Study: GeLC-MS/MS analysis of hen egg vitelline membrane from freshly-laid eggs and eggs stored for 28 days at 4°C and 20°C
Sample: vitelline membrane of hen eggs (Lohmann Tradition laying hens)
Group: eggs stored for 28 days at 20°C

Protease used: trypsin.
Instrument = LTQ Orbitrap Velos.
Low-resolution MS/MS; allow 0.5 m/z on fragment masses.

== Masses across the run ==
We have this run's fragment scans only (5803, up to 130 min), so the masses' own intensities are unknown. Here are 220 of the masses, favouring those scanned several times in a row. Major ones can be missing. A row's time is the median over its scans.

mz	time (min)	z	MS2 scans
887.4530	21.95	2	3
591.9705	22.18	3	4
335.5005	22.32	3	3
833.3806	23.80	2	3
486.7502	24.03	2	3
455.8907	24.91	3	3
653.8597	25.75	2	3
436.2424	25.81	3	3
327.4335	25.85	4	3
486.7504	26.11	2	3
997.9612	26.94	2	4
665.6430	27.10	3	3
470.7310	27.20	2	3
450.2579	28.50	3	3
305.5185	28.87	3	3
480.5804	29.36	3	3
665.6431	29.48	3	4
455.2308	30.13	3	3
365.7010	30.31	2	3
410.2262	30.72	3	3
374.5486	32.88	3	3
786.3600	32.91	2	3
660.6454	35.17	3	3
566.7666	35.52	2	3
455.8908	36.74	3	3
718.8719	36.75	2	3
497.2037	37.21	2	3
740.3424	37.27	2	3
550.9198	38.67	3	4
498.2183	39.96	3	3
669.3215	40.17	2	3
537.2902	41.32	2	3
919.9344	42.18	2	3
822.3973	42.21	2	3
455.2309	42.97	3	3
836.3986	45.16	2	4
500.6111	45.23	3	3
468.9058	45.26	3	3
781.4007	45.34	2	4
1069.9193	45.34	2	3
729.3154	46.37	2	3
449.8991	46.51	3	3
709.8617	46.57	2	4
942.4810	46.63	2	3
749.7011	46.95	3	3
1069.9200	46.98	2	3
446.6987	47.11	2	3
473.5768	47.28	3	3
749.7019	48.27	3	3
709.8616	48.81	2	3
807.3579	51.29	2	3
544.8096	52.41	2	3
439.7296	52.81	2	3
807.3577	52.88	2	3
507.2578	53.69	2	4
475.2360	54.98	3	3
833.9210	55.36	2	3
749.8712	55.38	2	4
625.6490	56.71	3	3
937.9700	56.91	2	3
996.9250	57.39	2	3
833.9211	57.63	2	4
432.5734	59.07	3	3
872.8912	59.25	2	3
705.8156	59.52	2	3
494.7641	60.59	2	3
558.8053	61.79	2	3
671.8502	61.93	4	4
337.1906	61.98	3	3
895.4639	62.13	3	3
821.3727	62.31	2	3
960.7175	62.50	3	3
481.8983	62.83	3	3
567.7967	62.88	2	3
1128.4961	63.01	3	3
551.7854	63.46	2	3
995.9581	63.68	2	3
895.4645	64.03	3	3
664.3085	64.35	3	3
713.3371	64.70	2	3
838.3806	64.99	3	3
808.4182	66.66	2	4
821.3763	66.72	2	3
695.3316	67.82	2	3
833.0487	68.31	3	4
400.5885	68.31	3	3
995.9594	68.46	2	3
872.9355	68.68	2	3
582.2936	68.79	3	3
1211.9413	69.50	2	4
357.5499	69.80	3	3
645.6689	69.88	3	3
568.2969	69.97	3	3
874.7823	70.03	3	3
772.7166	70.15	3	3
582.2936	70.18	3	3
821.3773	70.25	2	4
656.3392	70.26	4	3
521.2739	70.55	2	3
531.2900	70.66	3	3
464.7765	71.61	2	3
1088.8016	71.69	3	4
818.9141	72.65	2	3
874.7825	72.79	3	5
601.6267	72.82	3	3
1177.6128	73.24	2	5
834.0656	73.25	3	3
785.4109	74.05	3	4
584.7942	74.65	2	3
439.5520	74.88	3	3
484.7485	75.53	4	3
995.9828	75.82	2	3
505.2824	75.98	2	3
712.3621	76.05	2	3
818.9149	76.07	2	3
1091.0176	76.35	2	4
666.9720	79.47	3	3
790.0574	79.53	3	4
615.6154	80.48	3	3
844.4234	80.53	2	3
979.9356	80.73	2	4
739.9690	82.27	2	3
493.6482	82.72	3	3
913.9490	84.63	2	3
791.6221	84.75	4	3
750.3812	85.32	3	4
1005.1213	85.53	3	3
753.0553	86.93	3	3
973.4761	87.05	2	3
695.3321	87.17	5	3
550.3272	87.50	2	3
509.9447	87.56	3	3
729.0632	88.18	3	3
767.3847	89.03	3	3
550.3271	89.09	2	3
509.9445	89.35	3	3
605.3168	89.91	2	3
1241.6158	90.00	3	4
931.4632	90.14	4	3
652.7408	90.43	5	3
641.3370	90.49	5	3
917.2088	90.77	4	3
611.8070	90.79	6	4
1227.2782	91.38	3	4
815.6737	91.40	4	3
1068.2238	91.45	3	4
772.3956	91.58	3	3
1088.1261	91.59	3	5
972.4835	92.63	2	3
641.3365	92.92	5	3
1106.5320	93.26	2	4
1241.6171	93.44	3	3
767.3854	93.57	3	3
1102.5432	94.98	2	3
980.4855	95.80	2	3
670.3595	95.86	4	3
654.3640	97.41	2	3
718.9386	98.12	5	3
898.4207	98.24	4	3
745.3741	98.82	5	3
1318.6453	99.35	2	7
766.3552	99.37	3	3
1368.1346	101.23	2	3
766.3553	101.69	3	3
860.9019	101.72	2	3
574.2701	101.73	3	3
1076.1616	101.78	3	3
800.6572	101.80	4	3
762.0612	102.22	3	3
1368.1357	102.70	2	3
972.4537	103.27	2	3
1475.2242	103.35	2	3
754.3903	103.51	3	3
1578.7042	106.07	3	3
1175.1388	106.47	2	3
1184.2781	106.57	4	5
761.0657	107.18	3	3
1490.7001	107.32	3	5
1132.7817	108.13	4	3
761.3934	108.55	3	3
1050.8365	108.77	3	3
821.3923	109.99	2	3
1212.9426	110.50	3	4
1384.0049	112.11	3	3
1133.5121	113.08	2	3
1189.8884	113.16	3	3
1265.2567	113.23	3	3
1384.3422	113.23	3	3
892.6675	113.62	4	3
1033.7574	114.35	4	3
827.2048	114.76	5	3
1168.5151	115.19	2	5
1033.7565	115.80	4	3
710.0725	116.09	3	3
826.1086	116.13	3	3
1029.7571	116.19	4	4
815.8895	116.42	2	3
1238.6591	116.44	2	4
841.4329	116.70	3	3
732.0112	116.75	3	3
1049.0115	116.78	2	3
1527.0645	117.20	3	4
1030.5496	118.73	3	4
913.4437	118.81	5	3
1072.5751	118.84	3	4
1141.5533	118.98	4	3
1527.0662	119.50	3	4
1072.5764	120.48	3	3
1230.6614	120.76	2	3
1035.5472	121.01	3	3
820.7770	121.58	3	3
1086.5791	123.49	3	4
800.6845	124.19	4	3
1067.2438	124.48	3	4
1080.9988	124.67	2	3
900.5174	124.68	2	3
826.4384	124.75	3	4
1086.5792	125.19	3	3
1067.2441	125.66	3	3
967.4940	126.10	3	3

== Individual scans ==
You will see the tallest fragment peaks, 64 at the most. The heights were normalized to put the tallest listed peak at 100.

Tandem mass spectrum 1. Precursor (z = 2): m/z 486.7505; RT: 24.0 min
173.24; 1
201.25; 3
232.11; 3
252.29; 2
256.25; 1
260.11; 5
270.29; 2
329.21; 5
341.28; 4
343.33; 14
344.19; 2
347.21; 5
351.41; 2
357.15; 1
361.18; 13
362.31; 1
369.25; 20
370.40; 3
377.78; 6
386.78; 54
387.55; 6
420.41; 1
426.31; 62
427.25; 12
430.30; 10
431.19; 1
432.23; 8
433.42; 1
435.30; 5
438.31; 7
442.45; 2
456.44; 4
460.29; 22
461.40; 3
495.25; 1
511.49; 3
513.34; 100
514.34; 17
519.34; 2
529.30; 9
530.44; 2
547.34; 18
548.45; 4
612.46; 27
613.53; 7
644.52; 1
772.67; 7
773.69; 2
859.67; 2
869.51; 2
Marked peaks: 232.11 (y2 +GR), 329.21 (y3 +P), 426.31 (y4 +P), 513.34 (y5 +S), 612.46 (y6 +V), 386.78 (y7(2+) +C(+57.02)), 430.30 (y8(2+) +S), 201.25 (b2 +LS), 361.18 (b3 +C(+57.02)), 460.29 (b4 +V), 547.34 (b5 +S), 343.33 (b3-18), 529.30 (b5-18), 173.24 (a2), 432.23 (a4), 519.34 (a5), 362.31 (b3 13C), 427.25 (y4 13C), 461.40 (b4 13C), 514.34 (y5 13C), 530.44 (b5-18 13C), 548.45 (b5 13C), 613.53 (y6 13C)
Match: LSC(+57.02)VSPPGR
How sure: 0.99
Other possibilities: n/a
Protein: Zona pellucida glycoprotein 1 (ZP1, A0A8V0Z7G6)

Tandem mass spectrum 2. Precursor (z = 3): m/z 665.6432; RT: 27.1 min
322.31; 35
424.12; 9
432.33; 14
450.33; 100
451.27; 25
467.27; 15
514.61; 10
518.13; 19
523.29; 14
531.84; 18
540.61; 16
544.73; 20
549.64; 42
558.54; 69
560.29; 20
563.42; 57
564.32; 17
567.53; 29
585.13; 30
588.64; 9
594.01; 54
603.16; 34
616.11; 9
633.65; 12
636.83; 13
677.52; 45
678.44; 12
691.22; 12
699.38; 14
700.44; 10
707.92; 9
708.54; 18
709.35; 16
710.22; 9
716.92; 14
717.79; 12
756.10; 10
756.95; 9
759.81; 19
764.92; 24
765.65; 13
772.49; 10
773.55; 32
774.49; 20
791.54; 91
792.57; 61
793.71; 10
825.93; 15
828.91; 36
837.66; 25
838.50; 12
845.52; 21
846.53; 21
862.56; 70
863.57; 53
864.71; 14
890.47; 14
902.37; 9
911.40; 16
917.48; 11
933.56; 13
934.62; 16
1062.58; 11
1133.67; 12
Marked peaks: 322.31 (y2 +FR), 450.33 (y3 +Q), 563.42 (y4 +I), 677.52 (y5 +N), 791.54 (y6 +N), 862.56 (y7 +A), 933.56 (y8 +A), 518.13 (y9(2+) +T), 825.93 (y16(2+)), 432.33 (b4), 560.29 (b5 +Q), 424.12 (b9(2+)), 1062.58 (b11 +DT), 531.84 (b11(2+)), 1133.67 (b12 +A), 567.53 (b12(2+)), 603.16 (b13(2+) +A), 716.92 (b15(2+) +NN), 837.66 (b17(2+) +IQ), 845.52 (y7-17), 558.54 (b12-18(2+)), 707.92 (b15-18(2+)), 594.01 (y17(3+) or b13-18(2+)), 773.55 (b16(2+) or y6-18), 451.27 (y3 13C), 564.32 (y4 13C), 678.44 (y5 13C)
Match: SEKSQGGGDDTAANNIQFR
How sure: 0.99
Other possibilities: n/a
Protein: Vitelline membrane outer layer protein 1 (VMO1, P41366)

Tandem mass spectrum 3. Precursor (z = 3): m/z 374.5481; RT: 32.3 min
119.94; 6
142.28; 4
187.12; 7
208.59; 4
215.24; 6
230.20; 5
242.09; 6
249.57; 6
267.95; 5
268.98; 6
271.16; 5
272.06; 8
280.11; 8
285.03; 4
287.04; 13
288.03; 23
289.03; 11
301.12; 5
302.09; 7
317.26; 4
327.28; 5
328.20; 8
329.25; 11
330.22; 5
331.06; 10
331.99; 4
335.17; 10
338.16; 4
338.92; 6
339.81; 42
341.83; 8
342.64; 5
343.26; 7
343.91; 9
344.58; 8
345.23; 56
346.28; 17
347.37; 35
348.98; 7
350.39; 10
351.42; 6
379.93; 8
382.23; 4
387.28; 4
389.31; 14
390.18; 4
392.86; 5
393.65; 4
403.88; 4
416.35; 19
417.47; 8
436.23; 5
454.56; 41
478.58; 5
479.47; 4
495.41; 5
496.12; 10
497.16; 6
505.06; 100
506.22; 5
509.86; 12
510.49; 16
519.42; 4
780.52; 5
Marked peaks: 288.03 (y2 +LR), 345.23 (y3 +G), 416.35 (y4 +A), 339.81 (y6(2+) +DF), 454.56 (y8(2+) +KT), 505.06 (y9(2+) +T), 215.24 (b2 +IT), 343.26 (b3 +K), 280.11 (b5(2+) +TD), 389.31 (b7(2+) +FA), 187.12 (a2), 119.94 (immonium F)
Match: ITKTDFAGLR
How sure: 0.99
Other possibilities: n/a
Protein: Slit homolog 2 protein (SLIT2, A0A8V0Y6V4)

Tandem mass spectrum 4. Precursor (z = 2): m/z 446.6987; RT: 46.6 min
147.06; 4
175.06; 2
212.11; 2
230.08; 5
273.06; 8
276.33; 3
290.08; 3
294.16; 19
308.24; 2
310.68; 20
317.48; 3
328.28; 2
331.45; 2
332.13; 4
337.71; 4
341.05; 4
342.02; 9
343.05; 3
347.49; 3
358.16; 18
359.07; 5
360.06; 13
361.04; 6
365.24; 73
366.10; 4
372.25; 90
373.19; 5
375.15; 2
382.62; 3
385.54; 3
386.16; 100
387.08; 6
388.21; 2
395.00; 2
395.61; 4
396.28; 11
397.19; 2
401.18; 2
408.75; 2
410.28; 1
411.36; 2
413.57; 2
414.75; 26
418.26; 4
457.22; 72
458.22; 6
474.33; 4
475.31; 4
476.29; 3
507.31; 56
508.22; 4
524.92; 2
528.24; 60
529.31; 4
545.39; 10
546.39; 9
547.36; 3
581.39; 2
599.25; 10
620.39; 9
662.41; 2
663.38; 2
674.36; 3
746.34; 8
Marked peaks: 147.06 (y1 +K), 294.16 (y2 +M(+15.99)), 365.24 (y3 +A), 507.31 (y5 +AA), 620.39 (y6 +L), 310.68 (y6(2+)), 273.06 (b2 +C(+39.99)E), 386.16 (b3 +L), 457.22 (b4 +A), 528.24 (b5 +A), 599.25 (b6 +A), 746.34 (b7 +M(+15.99)), 418.26 (y4-18), 358.16 (a3), 366.10 (y3 13C), 387.08 (b3 13C), 458.22 (b4 13C), 508.22 (y5 13C), 529.31 (b5 13C)
Match: C(+39.99)ELAAAM(+15.99)K
How sure: 0.75
Other possibilities: n/a
Protein: Lysozyme C (LYZ, P00698), if the peptide is right

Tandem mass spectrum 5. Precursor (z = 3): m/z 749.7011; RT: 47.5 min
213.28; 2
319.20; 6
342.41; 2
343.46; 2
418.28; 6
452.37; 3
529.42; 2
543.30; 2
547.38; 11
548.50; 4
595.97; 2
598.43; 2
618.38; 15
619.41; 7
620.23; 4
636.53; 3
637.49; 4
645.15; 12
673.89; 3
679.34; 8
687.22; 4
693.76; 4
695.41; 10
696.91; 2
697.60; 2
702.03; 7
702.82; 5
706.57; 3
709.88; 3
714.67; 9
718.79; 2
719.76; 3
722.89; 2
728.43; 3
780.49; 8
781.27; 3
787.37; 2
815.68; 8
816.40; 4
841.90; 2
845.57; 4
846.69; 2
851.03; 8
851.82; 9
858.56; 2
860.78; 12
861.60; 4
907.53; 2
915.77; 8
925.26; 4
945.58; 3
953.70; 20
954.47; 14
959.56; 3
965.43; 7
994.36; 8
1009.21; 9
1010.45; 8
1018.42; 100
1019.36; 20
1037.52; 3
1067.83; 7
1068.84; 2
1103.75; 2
Marked peaks: 319.20 (y3 +GSR), 418.28 (y4 +V), 547.38 (y5 +E), 618.38 (y6 +A), 845.57 (y8 +VQ), 645.15 (y12(2+)), 695.41 (y13(2+) +T), 780.49 (y15(2+) +GL), 860.78 (y16(2+) +C(+57.02)), 953.70 (y18(2+) +GE), 1018.42 (y19(2+) +E), 213.28 (b2 +IV), 342.41 (b3 +E), 858.56 (b8), 959.56 (b9 +T), 637.49 (b12(2+) +GKE), 702.03 (b13(2+) +E), 815.68 (b15(2+) +VQ), 851.03 (b16(2+) +A), 915.77 (b17(2+) +E), 1009.21 (y19-18(2+)), 851.82 (y16-18(2+) or y16-17(2+)), 548.50 (y5 13C), 619.41 (y6 13C), 846.69 (y8 13C)
Match: IVEGEC(+57.02)GLTGKEEVQAEVGSR
How sure: 0.99
Other possibilities: n/a
Protein: Polymeric immunoglobulin receptor (PIGR, A0A8V1ACV0)

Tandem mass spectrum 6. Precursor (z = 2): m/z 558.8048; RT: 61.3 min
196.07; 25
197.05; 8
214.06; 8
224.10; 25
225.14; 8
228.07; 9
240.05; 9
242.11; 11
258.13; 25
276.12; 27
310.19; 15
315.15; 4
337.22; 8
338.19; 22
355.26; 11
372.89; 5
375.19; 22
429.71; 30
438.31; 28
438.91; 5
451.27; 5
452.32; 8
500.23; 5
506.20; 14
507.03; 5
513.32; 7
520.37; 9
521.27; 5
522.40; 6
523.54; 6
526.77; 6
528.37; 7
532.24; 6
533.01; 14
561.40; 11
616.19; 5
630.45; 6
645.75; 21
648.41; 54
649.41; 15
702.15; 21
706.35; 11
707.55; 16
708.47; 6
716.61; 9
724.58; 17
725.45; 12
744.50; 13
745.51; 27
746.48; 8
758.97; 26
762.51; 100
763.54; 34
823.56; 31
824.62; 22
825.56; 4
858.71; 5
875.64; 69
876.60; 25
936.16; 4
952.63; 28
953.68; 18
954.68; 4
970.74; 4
Marked peaks: 276.12 (y2 +EK), 375.19 (y3 +V), 561.40 (y4 +W), 648.41 (y5 +S), 762.51 (y6 +N), 875.64 (y7 +I), 438.31 (y7(2+)), 242.11 (b2 +QL), 355.26 (b3 +I), 258.13 (y2-18), 630.45 (y5-18), 744.50 (y6-18), 745.51 (y6-17), 224.10 (b2-18), 337.22 (b3-18), 338.19 (b3-17), 451.27 (b4-18), 452.32 (b4-17), 724.58 (b6-18), 823.56 (b7-18), 952.63 (b8-18), 214.06 (a2), 528.37 (a5), 649.41 (y5 13C), 746.48 (y6-17 13C), 763.54 (y6 13C), 876.60 (y7 13C), 953.68 (b8-18 13C)
Match: QLINSWVEK
How sure: 0.99
Other possibilities: n/a
Protein: Ovalbumin-related protein X (SERPINB14C) (OVALX, A0A8V0YAS0)

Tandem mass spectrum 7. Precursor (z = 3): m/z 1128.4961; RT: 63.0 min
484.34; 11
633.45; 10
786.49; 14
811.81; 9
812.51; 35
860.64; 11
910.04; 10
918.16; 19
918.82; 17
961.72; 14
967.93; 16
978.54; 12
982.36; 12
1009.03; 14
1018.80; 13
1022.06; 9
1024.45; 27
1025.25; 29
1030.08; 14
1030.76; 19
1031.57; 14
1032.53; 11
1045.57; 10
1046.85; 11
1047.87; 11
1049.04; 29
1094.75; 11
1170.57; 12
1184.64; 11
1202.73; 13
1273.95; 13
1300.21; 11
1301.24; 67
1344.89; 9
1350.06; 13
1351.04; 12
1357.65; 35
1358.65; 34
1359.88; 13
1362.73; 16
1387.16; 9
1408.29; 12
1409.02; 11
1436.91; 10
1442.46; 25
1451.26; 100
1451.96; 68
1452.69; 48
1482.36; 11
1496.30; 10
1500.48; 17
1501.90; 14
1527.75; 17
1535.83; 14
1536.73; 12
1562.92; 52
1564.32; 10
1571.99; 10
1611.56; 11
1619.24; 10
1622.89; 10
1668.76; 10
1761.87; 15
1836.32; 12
Marked peaks: 1622.89 (y14), 811.81 (y14(2+)), 918.16 (y16(2+) +PD), 982.36 (y17(2+) +K), 1030.76 (y18(2+) +P), 1300.21 (y22(2+)), 1357.65 (y23(2+) +D), 1500.48 (y26(2+) +VSV), 1535.83 (y27(2+) +A), 1024.45 (y27(3+)), 484.34 (b5), 1761.87 (b16), 961.72 (b17(2+) or y25-18(3+)), 1047.87 (b19(2+) or y28(3+))
Match: ELAAVSVDC(+57.02)SEYPKPDC(+57.02)TAEDRPLC(+57.02)GSDNK
How sure: 0.90
Other possibilities: n/a
Protein: Ovomucoid (P01005)

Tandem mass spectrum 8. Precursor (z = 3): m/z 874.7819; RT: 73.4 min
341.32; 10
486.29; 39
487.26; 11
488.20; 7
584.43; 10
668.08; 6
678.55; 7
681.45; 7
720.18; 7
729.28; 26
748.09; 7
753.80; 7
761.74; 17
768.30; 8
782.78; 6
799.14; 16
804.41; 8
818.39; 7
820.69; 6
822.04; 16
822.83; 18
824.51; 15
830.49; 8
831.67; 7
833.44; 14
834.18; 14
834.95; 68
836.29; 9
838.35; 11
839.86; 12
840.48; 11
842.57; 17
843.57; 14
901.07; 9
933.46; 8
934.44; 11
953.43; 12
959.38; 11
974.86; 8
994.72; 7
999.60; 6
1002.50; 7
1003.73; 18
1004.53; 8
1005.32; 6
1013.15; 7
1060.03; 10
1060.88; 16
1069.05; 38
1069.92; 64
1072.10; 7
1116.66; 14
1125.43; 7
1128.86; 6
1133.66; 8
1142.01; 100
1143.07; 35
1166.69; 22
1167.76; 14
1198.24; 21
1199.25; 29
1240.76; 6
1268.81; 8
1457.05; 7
Marked peaks: 486.29 (y4), 1069.92 (y10), 1166.69 (y11 +P), 748.09 (y14(2+) +KVT), 953.43 (y17(2+) +C(+57.02)HL), 1003.73 (y18(2+) +T), 1142.01 (y20(2+) +YI), 761.74 (y20(3+)), 1198.24 (y21(2+) +I), 341.32 (b3 +NLI), 1128.86 (b9), 678.55 (b11(2+) +KV), 1457.05 (b12 +T), 729.28 (b12(2+)), 934.44 (b16(2+)), 1069.05 (b19(2+) +GPD), 681.45 (y6-17), 994.72 (y18-18(2+)), 720.18 (b12-18(2+)), 1060.03 (y19(2+) or b19-18(2+)), 487.26 (y4 13C), 1167.76 (y11 13C)
Match: NLIYITC(+57.02)HLKVTPADQGPDPQNK
How sure: 0.99
Other possibilities: n/a
Protein: Zona pellucida sperm-binding protein 3 (ZP3, P79762)

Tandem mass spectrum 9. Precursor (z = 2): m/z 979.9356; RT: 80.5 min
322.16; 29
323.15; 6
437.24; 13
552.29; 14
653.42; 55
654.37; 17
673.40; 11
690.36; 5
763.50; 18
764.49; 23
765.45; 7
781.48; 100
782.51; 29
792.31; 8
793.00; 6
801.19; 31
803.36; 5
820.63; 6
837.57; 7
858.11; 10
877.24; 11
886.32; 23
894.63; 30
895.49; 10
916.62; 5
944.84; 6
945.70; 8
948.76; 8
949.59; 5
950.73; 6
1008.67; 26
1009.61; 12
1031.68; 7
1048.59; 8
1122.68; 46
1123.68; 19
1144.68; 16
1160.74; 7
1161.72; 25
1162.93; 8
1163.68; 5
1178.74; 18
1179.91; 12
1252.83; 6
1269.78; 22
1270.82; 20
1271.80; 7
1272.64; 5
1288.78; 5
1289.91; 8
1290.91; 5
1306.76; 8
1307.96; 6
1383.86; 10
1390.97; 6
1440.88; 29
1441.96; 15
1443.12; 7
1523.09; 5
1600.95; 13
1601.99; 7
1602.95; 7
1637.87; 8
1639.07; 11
Marked peaks: 322.16 (y2 +FR), 437.24 (y3 +D), 552.29 (y4 +D), 653.42 (y5 +T), 781.48 (y6 +Q), 894.63 (y7 +I), 1008.67 (y8 +N), 1122.68 (y9 +N), 1269.78 (y10 +F), 1383.86 (y11 +N), 1440.88 (y12 +G), 1600.95 (y13 +C(+57.02)), 801.19 (y13(2+)), 886.32 (y15(2+) +GL), 690.36 (b7), 837.57 (b8 +F), 1178.74 (b11 +NNI), 1306.76 (b12 +Q), 1637.87 (b15 +TDD), 763.50 (y6-18), 764.49 (y6-17), 1252.83 (y10-17), 877.24 (y15-18(2+)), 673.40 (b7-17), 820.63 (b8-17), 1048.59 (b10-17), 1160.74 (b11-18), 1161.72 (b11-17), 1288.78 (b12-18), 654.37 (y5 13C), 765.45 (y6-17 13C), 782.51 (y6 13C), 895.49 (y7 13C), 1009.61 (y8 13C), 1123.68 (y9 13C), 1179.91 (b11 13C), 1270.82 (y10 13C), 1441.96 (y12 13C), 1601.99 (y13 13C)
Match: TSGLC(+57.02)GNFNNIQTDDFR
How sure: 0.99
Other possibilities: n/a
Protein: Mucin-5B (MUC5B, Q98UI9)

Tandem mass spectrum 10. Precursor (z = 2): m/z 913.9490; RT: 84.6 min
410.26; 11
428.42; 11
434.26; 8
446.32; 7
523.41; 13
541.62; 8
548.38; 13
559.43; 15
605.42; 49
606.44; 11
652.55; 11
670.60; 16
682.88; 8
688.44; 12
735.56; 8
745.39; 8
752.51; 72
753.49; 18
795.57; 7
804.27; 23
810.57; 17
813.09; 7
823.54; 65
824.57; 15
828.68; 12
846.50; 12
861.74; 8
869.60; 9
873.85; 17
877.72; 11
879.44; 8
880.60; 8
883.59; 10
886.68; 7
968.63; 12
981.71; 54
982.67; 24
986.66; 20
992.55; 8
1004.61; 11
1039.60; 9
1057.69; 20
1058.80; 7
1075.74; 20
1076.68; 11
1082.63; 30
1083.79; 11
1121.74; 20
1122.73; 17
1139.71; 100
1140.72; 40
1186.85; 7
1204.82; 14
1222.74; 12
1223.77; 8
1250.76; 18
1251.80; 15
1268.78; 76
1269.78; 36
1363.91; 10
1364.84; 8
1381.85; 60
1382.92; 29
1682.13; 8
Marked peaks: 434.26 (y3 +TWK), 548.38 (y4 +N), 605.42 (y5 +G), 752.51 (y6 +F), 823.54 (y7 +A), 981.71 (y9 +SA), 1082.63 (y10 +T), 1139.71 (y11 +G), 1268.78 (y12 +E), 1381.85 (y13 +I), 813.09 (y16(2+) +SGV), 446.32 (b5), 559.43 (b6 +I), 688.44 (b7 +E), 745.39 (b8 +G), 846.50 (b9 +T), 1004.61 (b11 +SA), 1075.74 (b12 +A), 1222.74 (b13 +F), 735.56 (y6-17), 1121.74 (y11-18), 1250.76 (y12-18), 428.42 (b5-18), 670.60 (b7-18), 986.66 (b11-18), 1057.69 (b12-18), 606.44 (y5 13C), 753.49 (y6 13C), 824.57 (y7 13C), 982.67 (y9 13C), 1058.80 (b12-18 13C), 1076.68 (b12 13C), 1083.79 (y10 13C), 1122.73 (y11-18 13C), 1140.72 (y11 13C), 1223.77 (b13 13C), 1251.80 (y12-18 13C), 1269.78 (y12 13C), 1382.92 (y13 13C)
Match: TTSGVIEGTSAAFGNTWK
How sure: 0.99
Other possibilities: n/a
Protein: VWFD domain-containing protein (MUC5ACL, A0A8V0ZNE4)

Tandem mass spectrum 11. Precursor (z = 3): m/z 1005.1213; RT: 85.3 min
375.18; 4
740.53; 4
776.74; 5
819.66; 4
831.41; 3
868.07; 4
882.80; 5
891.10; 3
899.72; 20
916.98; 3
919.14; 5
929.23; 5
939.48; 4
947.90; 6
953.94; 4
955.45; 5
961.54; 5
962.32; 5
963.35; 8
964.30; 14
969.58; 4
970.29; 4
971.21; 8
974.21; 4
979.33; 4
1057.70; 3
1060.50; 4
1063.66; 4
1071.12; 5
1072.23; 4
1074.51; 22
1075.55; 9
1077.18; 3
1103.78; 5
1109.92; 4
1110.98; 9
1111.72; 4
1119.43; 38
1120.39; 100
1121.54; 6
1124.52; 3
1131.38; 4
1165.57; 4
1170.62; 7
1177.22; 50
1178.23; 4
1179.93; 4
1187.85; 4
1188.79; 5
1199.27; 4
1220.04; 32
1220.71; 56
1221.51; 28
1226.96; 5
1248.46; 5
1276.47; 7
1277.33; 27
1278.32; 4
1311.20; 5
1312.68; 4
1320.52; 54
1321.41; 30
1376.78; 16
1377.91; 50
Marked peaks: 1074.51 (y9), 819.66 (y14(2+)), 899.72 (y15(2+) +C(+57.02)), 964.30 (y16(2+) +E), 1071.12 (y18(2+) +TL), 1119.43 (y19(2+) +P), 1220.04 (y21(2+) +SN), 1320.52 (y23(2+) +SL), 375.18 (b3 +TC(+57.02)L), 1110.98 (y19-17(2+) or y19-18(2+))
Match: TC(+57.02)LSLSNPTLEC(+57.02)HPTDIPIEGC(+57.02)NC(+57.02)PK
How sure: 0.99
Other possibilities: n/a
Protein: Mucin-6 (MUC6, F1NBL0)

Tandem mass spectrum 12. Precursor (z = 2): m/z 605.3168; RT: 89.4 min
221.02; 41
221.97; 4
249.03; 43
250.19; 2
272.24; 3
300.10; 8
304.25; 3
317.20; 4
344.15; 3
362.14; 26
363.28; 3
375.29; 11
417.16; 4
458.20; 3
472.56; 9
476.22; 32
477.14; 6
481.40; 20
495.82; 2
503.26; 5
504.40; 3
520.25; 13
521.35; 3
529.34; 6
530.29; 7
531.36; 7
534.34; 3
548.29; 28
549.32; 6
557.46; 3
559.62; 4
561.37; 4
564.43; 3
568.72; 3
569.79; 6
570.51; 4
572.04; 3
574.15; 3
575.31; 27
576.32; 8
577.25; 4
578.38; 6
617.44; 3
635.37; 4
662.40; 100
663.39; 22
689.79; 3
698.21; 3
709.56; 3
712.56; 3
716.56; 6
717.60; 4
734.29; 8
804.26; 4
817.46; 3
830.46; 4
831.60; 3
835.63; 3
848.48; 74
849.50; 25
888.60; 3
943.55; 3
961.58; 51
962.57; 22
Marked peaks: 304.25 (y2 +ER), 375.29 (y3 +A), 476.22 (y4 +T), 575.31 (y5 +V), 662.40 (y6 +S), 848.48 (y7 +W), 961.58 (y8 +L), 481.40 (y8(2+)), 249.03 (b2 +TF), 362.14 (b3 +L), 548.29 (b4 +W), 635.37 (b5 +S), 734.29 (b6 +V), 835.63 (b7 +T), 458.20 (y4-18), 830.46 (y7-18), 943.55 (y8-18), 344.15 (b3-18), 530.29 (b4-18), 617.44 (b5-18), 817.46 (b7-18), 888.60 (b8-18), 221.02 (a2), 520.25 (a4), 363.28 (b3 13C), 477.14 (y4 13C), 549.32 (b4 13C), 576.32 (y5 13C), 663.39 (y6 13C), 849.50 (y7 13C), 962.57 (y8 13C)
Match: TFLWSVTAER
How sure: 0.99
Other possibilities: n/a
Protein: Alpha-2-macroglobulin like 1 (A2ML1, A0A8V0ZQ48)

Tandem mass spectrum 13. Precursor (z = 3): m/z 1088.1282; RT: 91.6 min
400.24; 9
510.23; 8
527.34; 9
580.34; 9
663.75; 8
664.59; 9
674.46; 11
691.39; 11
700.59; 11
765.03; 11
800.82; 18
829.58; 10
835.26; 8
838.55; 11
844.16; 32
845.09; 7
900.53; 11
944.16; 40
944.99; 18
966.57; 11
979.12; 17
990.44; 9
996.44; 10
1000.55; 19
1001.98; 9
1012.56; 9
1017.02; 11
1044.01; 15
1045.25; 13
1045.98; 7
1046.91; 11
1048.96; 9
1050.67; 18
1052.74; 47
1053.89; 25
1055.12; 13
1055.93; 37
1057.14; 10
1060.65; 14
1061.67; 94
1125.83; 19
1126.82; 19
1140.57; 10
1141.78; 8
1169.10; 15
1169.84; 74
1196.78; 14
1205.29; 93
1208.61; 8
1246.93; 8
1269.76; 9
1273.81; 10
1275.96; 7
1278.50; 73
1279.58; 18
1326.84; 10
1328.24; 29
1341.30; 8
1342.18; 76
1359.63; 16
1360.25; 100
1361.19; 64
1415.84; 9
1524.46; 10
Marked peaks: 829.58 (y6), 966.57 (y7 +H), 1140.57 (y9 +SS), 663.75 (y10(2+) +W), 765.03 (y12(2+) +SD), 844.16 (y14(2+) +SA), 900.53 (y15(2+) +L), 944.16 (y16(2+) +S), 1000.55 (y17(2+) +L), 1125.83 (y19(2+) +SY), 1169.10 (y20(2+) +S), 1278.50 (y22(2+) +M(+15.99)A), 1524.46 (y26(2+)), 1061.67 (b19(2+)), 400.24 (b4-17), 996.44 (b9-17), 1208.61 (b22-18(2+)), 527.34 (y8(2+) or b5-18), 1359.63 (y23(2+) or b12-17)
Match: QSNSQYM(+15.99)ASSYLSLSASDWSSHETYTC(+57.02)R
How sure: 0.99
Other possibilities: n/a
Protein: Ig lambda chain C region (P20763)

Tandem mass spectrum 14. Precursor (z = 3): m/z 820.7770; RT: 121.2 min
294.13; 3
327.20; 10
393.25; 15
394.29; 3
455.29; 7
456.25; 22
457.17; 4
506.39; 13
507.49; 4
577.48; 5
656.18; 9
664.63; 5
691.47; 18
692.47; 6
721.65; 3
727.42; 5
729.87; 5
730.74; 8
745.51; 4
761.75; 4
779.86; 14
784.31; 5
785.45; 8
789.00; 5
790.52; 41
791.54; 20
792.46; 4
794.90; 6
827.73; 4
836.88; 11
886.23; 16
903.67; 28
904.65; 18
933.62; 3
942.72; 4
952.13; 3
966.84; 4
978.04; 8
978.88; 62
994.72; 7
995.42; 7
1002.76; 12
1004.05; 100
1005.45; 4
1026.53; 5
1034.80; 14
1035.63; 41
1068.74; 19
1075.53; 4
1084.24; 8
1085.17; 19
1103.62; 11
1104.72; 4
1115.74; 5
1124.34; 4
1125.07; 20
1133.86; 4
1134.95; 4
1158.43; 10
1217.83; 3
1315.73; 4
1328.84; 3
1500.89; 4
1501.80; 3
Marked peaks: 294.13 (y2 +FK), 393.25 (y3 +V), 506.39 (y4 +I), 577.48 (y5 +A), 691.47 (y6 +N), 790.52 (y7 +V), 903.67 (y8 +L), 1002.76 (y9 +V), 1133.86 (y10 +M), 1124.34 (y21(2+)), 327.20 (b3 +NVL), 455.29 (b4 +Q), 729.87 (b14(2+)), 779.86 (b15(2+) +V), 942.72 (b18(2+) +LVN), 978.04 (b19(2+) +A), 1034.80 (b20(2+) +I), 1084.24 (b21(2+) +V), 994.72 (y19-18(2+)), 933.62 (b18-18(2+)), 394.29 (y3 13C), 507.49 (y4 13C), 692.47 (y6 13C), 791.54 (y7 13C), 904.65 (y8 13C), 1134.95 (y10 13C)
Match: NVLQPSSVDSQTAMVLVNAIVFK
How sure: 0.99
Other possibilities: n/a
Protein: Ovalbumin (SERPINB14, P01012)

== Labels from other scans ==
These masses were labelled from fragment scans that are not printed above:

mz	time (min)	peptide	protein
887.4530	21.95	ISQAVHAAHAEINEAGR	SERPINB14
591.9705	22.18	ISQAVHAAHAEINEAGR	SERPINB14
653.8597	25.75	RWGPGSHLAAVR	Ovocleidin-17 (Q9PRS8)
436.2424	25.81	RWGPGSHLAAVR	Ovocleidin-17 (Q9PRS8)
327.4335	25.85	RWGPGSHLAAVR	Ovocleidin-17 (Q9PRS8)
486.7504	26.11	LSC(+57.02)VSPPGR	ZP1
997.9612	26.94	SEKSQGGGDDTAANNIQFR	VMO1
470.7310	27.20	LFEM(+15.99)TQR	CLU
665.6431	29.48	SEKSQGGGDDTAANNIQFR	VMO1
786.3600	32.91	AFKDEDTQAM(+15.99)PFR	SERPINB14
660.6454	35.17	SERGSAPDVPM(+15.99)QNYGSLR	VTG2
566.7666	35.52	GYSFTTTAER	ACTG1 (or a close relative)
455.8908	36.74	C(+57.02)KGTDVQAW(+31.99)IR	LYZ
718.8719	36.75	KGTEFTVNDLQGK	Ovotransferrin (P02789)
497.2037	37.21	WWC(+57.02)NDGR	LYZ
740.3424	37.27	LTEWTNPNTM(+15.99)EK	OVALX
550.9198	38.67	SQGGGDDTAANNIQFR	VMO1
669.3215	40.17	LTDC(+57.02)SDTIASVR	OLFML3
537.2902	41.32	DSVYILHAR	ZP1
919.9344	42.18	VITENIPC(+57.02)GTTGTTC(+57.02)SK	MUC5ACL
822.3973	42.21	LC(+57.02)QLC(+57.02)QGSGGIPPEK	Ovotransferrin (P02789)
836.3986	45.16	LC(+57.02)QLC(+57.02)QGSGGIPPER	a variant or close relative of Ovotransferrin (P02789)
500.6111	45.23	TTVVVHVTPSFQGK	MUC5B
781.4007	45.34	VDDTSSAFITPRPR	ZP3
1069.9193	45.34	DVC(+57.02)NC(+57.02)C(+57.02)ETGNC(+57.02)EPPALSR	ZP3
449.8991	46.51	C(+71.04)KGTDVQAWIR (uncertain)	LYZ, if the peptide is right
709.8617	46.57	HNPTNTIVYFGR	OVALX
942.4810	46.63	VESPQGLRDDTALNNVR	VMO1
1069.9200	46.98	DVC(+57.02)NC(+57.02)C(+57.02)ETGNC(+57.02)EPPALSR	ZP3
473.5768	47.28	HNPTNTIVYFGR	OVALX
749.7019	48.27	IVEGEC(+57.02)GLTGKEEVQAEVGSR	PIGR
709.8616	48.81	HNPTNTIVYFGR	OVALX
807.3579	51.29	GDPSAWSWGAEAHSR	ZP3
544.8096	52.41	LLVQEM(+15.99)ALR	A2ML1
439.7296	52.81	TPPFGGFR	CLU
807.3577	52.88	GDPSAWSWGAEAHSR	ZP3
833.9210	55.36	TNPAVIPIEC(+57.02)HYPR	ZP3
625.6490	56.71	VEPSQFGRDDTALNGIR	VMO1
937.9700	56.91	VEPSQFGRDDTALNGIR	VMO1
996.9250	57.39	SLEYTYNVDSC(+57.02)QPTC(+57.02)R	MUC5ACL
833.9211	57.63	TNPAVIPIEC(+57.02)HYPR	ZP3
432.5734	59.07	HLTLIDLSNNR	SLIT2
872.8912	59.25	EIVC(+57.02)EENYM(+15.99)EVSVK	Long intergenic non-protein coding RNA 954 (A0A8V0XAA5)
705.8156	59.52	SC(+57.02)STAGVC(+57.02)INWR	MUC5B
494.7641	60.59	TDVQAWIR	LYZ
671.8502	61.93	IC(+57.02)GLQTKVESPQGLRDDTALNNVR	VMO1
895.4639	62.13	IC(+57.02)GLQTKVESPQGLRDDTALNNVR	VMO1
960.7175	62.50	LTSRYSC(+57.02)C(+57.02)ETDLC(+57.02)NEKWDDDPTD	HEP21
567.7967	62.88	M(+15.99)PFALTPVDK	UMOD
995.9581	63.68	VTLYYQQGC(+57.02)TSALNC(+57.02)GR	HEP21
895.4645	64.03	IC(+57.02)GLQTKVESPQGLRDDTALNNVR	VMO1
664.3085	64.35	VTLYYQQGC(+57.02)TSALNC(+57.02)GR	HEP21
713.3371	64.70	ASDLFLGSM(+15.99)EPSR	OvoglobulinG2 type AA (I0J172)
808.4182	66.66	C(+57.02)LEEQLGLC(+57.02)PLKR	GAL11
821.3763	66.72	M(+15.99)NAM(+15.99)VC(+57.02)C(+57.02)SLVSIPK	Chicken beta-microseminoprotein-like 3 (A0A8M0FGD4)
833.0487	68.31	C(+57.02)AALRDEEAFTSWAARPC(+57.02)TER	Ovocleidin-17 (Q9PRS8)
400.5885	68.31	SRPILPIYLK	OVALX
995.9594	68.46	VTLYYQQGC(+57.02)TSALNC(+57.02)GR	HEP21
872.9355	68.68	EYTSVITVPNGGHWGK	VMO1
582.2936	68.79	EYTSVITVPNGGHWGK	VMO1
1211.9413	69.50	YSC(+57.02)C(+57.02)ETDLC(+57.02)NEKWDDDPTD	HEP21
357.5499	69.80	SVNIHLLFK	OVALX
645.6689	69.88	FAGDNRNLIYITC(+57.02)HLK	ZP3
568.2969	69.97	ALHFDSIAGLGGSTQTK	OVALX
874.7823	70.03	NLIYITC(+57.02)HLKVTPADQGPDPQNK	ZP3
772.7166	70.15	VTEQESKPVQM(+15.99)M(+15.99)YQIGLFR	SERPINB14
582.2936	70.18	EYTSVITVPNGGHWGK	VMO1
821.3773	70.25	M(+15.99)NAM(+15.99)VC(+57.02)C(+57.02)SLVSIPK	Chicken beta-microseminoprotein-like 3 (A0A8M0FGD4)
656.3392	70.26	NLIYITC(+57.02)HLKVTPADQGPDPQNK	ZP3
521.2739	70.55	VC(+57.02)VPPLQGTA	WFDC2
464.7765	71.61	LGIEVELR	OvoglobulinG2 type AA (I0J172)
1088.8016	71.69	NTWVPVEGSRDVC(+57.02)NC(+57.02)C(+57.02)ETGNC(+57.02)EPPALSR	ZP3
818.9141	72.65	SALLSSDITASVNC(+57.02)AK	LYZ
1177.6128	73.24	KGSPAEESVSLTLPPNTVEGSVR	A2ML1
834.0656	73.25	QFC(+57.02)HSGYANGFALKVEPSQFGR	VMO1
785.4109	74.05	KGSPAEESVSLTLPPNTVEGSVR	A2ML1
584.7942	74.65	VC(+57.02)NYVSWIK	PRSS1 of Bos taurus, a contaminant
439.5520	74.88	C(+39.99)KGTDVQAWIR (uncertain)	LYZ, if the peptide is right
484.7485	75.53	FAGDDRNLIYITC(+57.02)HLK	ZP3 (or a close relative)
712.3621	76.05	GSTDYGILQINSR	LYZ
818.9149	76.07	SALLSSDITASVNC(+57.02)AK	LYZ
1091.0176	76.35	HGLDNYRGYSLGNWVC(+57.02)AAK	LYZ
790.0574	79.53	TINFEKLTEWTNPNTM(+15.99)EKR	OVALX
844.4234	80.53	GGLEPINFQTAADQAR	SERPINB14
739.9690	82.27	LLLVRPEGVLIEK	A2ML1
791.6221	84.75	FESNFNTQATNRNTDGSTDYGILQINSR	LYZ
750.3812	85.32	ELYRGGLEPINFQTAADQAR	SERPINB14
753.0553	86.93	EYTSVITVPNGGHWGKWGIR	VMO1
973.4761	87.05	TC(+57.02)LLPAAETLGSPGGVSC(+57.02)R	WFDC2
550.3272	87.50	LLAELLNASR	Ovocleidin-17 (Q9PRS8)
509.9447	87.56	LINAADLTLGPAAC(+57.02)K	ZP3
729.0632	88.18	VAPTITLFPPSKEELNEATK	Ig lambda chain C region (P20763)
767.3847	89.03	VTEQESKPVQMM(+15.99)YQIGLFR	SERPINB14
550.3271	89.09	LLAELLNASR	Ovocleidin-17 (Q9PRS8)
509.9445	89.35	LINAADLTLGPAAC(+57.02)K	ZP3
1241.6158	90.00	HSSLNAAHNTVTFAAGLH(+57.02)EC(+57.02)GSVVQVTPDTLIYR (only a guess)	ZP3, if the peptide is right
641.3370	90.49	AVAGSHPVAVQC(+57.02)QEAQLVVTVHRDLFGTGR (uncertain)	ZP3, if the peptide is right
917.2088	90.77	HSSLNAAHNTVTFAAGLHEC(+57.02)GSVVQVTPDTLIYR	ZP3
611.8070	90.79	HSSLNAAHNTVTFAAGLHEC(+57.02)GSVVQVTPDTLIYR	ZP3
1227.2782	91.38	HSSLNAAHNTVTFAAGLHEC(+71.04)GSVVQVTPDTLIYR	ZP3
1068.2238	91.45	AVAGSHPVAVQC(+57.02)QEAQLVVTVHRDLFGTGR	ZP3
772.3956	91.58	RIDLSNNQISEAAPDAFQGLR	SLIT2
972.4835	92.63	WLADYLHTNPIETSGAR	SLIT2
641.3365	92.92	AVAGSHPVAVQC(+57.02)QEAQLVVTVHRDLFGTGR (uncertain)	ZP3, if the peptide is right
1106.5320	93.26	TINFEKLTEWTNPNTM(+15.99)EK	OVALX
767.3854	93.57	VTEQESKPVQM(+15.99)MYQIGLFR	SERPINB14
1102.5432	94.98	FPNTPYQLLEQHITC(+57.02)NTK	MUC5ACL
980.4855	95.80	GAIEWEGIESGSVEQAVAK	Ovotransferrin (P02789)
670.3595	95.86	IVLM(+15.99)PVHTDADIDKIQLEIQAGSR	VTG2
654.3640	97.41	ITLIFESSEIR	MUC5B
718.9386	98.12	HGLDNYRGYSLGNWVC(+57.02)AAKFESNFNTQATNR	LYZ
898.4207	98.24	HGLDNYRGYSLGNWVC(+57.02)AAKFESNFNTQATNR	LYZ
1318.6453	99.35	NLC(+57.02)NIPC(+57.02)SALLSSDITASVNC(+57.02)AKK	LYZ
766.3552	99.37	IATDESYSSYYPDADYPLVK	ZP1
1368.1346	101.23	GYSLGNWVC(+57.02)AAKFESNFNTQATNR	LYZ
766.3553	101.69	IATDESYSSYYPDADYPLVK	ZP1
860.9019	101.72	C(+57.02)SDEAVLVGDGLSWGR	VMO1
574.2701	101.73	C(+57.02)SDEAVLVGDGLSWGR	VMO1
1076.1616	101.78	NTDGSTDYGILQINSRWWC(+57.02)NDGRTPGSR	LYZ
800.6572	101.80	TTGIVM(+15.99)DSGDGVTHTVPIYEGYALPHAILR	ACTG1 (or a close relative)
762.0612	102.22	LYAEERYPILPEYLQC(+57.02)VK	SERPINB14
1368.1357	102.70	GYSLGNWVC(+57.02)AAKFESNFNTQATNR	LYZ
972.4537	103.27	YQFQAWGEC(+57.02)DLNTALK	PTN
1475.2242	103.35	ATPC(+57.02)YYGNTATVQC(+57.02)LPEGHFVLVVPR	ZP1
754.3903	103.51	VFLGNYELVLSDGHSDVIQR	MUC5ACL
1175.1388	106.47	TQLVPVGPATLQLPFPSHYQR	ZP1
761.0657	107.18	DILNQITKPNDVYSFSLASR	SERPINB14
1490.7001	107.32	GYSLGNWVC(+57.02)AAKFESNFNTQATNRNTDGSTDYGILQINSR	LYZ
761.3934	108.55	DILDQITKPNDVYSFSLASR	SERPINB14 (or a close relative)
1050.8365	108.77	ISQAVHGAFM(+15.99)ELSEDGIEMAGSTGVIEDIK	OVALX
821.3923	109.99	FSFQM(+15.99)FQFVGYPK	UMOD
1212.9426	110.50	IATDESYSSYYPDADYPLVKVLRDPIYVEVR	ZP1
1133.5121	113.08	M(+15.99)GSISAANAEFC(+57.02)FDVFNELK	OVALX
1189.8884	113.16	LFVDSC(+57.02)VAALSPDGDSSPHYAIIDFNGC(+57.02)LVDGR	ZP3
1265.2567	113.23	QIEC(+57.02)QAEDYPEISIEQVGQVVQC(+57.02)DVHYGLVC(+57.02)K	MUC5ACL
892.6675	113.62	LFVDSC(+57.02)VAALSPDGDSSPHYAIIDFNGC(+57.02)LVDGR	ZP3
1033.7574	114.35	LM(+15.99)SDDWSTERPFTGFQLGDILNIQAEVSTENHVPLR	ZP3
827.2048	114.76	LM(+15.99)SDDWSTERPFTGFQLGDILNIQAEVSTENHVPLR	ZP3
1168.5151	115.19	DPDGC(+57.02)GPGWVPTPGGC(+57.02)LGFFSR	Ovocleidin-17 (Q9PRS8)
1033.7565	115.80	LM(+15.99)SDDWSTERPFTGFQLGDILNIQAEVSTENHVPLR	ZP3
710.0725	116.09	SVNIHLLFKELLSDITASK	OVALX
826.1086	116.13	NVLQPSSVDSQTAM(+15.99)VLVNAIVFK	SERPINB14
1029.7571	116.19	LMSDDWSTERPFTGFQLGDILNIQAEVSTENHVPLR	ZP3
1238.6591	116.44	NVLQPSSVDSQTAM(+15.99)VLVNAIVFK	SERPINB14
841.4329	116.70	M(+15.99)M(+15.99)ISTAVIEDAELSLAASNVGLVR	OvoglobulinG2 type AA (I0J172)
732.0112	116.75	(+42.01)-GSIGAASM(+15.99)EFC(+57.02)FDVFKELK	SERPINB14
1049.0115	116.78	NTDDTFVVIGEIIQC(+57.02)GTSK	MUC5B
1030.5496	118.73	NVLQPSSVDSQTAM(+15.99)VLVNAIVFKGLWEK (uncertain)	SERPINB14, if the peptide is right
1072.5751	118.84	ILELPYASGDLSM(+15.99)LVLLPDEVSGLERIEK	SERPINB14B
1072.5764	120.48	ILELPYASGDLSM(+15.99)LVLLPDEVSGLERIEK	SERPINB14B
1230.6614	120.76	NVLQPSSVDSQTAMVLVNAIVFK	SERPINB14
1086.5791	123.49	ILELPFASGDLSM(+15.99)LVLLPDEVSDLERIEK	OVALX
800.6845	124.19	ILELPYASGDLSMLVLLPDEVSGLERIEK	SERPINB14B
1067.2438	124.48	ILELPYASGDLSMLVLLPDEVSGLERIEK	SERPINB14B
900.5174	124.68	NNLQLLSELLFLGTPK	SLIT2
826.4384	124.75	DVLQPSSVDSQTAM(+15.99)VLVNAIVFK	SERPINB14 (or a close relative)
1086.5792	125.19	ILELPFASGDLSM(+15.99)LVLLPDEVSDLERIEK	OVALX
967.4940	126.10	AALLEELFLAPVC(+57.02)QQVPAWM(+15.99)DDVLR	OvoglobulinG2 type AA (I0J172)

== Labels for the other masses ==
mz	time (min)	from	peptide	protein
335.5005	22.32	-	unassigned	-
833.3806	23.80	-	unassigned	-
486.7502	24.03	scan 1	LSC(+57.02)VSPPGR	ZP1
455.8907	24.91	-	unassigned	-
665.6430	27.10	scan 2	SEKSQGGGDDTAANNIQFR	VMO1
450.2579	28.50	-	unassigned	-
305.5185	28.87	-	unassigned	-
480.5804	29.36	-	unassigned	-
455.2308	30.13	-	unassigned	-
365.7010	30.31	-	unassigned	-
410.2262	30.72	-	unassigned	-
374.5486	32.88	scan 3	ITKTDFAGLR	SLIT2
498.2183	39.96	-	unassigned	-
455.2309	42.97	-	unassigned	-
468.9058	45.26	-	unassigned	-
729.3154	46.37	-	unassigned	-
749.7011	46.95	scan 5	IVEGEC(+57.02)GLTGKEEVQAEVGSR	PIGR
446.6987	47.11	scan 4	C(+39.99)ELAAAM(+15.99)K (uncertain)	LYZ, if the peptide is right
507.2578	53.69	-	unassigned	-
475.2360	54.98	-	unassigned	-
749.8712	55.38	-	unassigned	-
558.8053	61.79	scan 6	QLINSWVEK	OVALX
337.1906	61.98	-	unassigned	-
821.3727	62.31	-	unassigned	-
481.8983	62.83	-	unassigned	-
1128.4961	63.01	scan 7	ELAAVSVDC(+57.02)SEYPKPDC(+57.02)TAEDRPLC(+57.02)GSDNK	Ovomucoid (P01005)
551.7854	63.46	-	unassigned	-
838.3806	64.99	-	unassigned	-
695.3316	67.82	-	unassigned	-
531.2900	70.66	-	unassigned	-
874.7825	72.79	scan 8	NLIYITC(+57.02)HLKVTPADQGPDPQNK	ZP3
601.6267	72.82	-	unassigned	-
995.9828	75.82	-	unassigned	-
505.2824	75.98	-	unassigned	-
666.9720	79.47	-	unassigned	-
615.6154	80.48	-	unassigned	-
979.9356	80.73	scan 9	TSGLC(+57.02)GNFNNIQTDDFR	MUC5B
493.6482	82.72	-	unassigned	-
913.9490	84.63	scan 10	TTSGVIEGTSAAFGNTWK	MUC5ACL
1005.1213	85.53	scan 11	TC(+57.02)LSLSNPTLEC(+57.02)HPTDIPIEGC(+57.02)NC(+57.02)PK	MUC6
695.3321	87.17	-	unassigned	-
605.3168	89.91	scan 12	TFLWSVTAER	A2ML1
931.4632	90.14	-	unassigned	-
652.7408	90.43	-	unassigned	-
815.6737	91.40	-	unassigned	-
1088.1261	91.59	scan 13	QSNSQYM(+15.99)ASSYLSLSASDWSSHETYTC(+57.02)R	Ig lambda chain C region (P20763)
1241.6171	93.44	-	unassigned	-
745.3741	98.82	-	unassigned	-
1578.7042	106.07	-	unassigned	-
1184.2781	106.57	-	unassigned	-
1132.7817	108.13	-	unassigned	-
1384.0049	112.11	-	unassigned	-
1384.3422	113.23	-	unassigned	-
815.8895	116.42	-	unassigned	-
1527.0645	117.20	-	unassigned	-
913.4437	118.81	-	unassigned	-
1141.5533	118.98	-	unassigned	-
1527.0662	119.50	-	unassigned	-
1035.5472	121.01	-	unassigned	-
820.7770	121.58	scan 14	NVLQPSSVDSQTAMVLVNAIVFK	SERPINB14
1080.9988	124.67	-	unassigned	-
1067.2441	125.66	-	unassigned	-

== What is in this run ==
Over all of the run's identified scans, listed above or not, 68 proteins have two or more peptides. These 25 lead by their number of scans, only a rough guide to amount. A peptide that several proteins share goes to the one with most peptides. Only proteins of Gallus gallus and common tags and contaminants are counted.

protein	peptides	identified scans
Lysozyme C (LYZ, P00698)	35	677
Zona pellucida sperm-binding protein 3 (ZP3, P79762)	30	428
Zona pellucida glycoprotein 1 (ZP1, A0A8V0Z7G6)	22	235
Ovalbumin (SERPINB14, P01012)	34	170
Vitelline membrane outer layer protein 1 (VMO1, P41366)	19	115
Ovotransferrin (P02789)	50	103
VWFD domain-containing protein (MUC5ACL, A0A8V0ZNE4)	46	102
Ovalbumin-related protein X (SERPINB14C) (OVALX, A0A8V0YAS0)	23	101
Mucin-5B (MUC5B, Q98UI9)	50	98
Vitellogenin-2 (VTG2, P02845)	53	87
Slit homolog 2 protein (SLIT2, A0A8V0Y6V4)	42	79
Alpha-2-macroglobulin like 1 (A2ML1, A0A8V0ZQ48)	33	69
OvoglobulinG2 type AA (G2, I0J172)	18	54
Ovocleidin-17 (Q9PRS8)	11	46
Uromodulin (UMOD, A0A8V0ZX78)	10	41
WAP four-disulfide core domain 2 (WFDC2, A0A8V0YTD7)	17	35
Mucin-6 (MUC6, F1NBL0)	24	34
Metalloproteinase inhibitor 3 (TIMP3, P26652)	17	31
Olfactomedin-like protein 3 (OLFML3, Q25C36)	18	30
Gallinacin-11 (GAL11, Q6IV20)	10	30
HEP21 secreted LY6/PLAUR domain containing, MHCB region (HEP21, E6N1V2)	8	29
Actin, cytoplasmic 2 (ACTG1, Q5ZMQ2)	11	27
Ovalbumin-related protein Y (SERPINB14B, P01014)	11	25
Chicken beta-microseminoprotein-like 3 (A0A8M0FGD4)	7	25
Vitellogenin-1 (VTG1, P87498)	17	24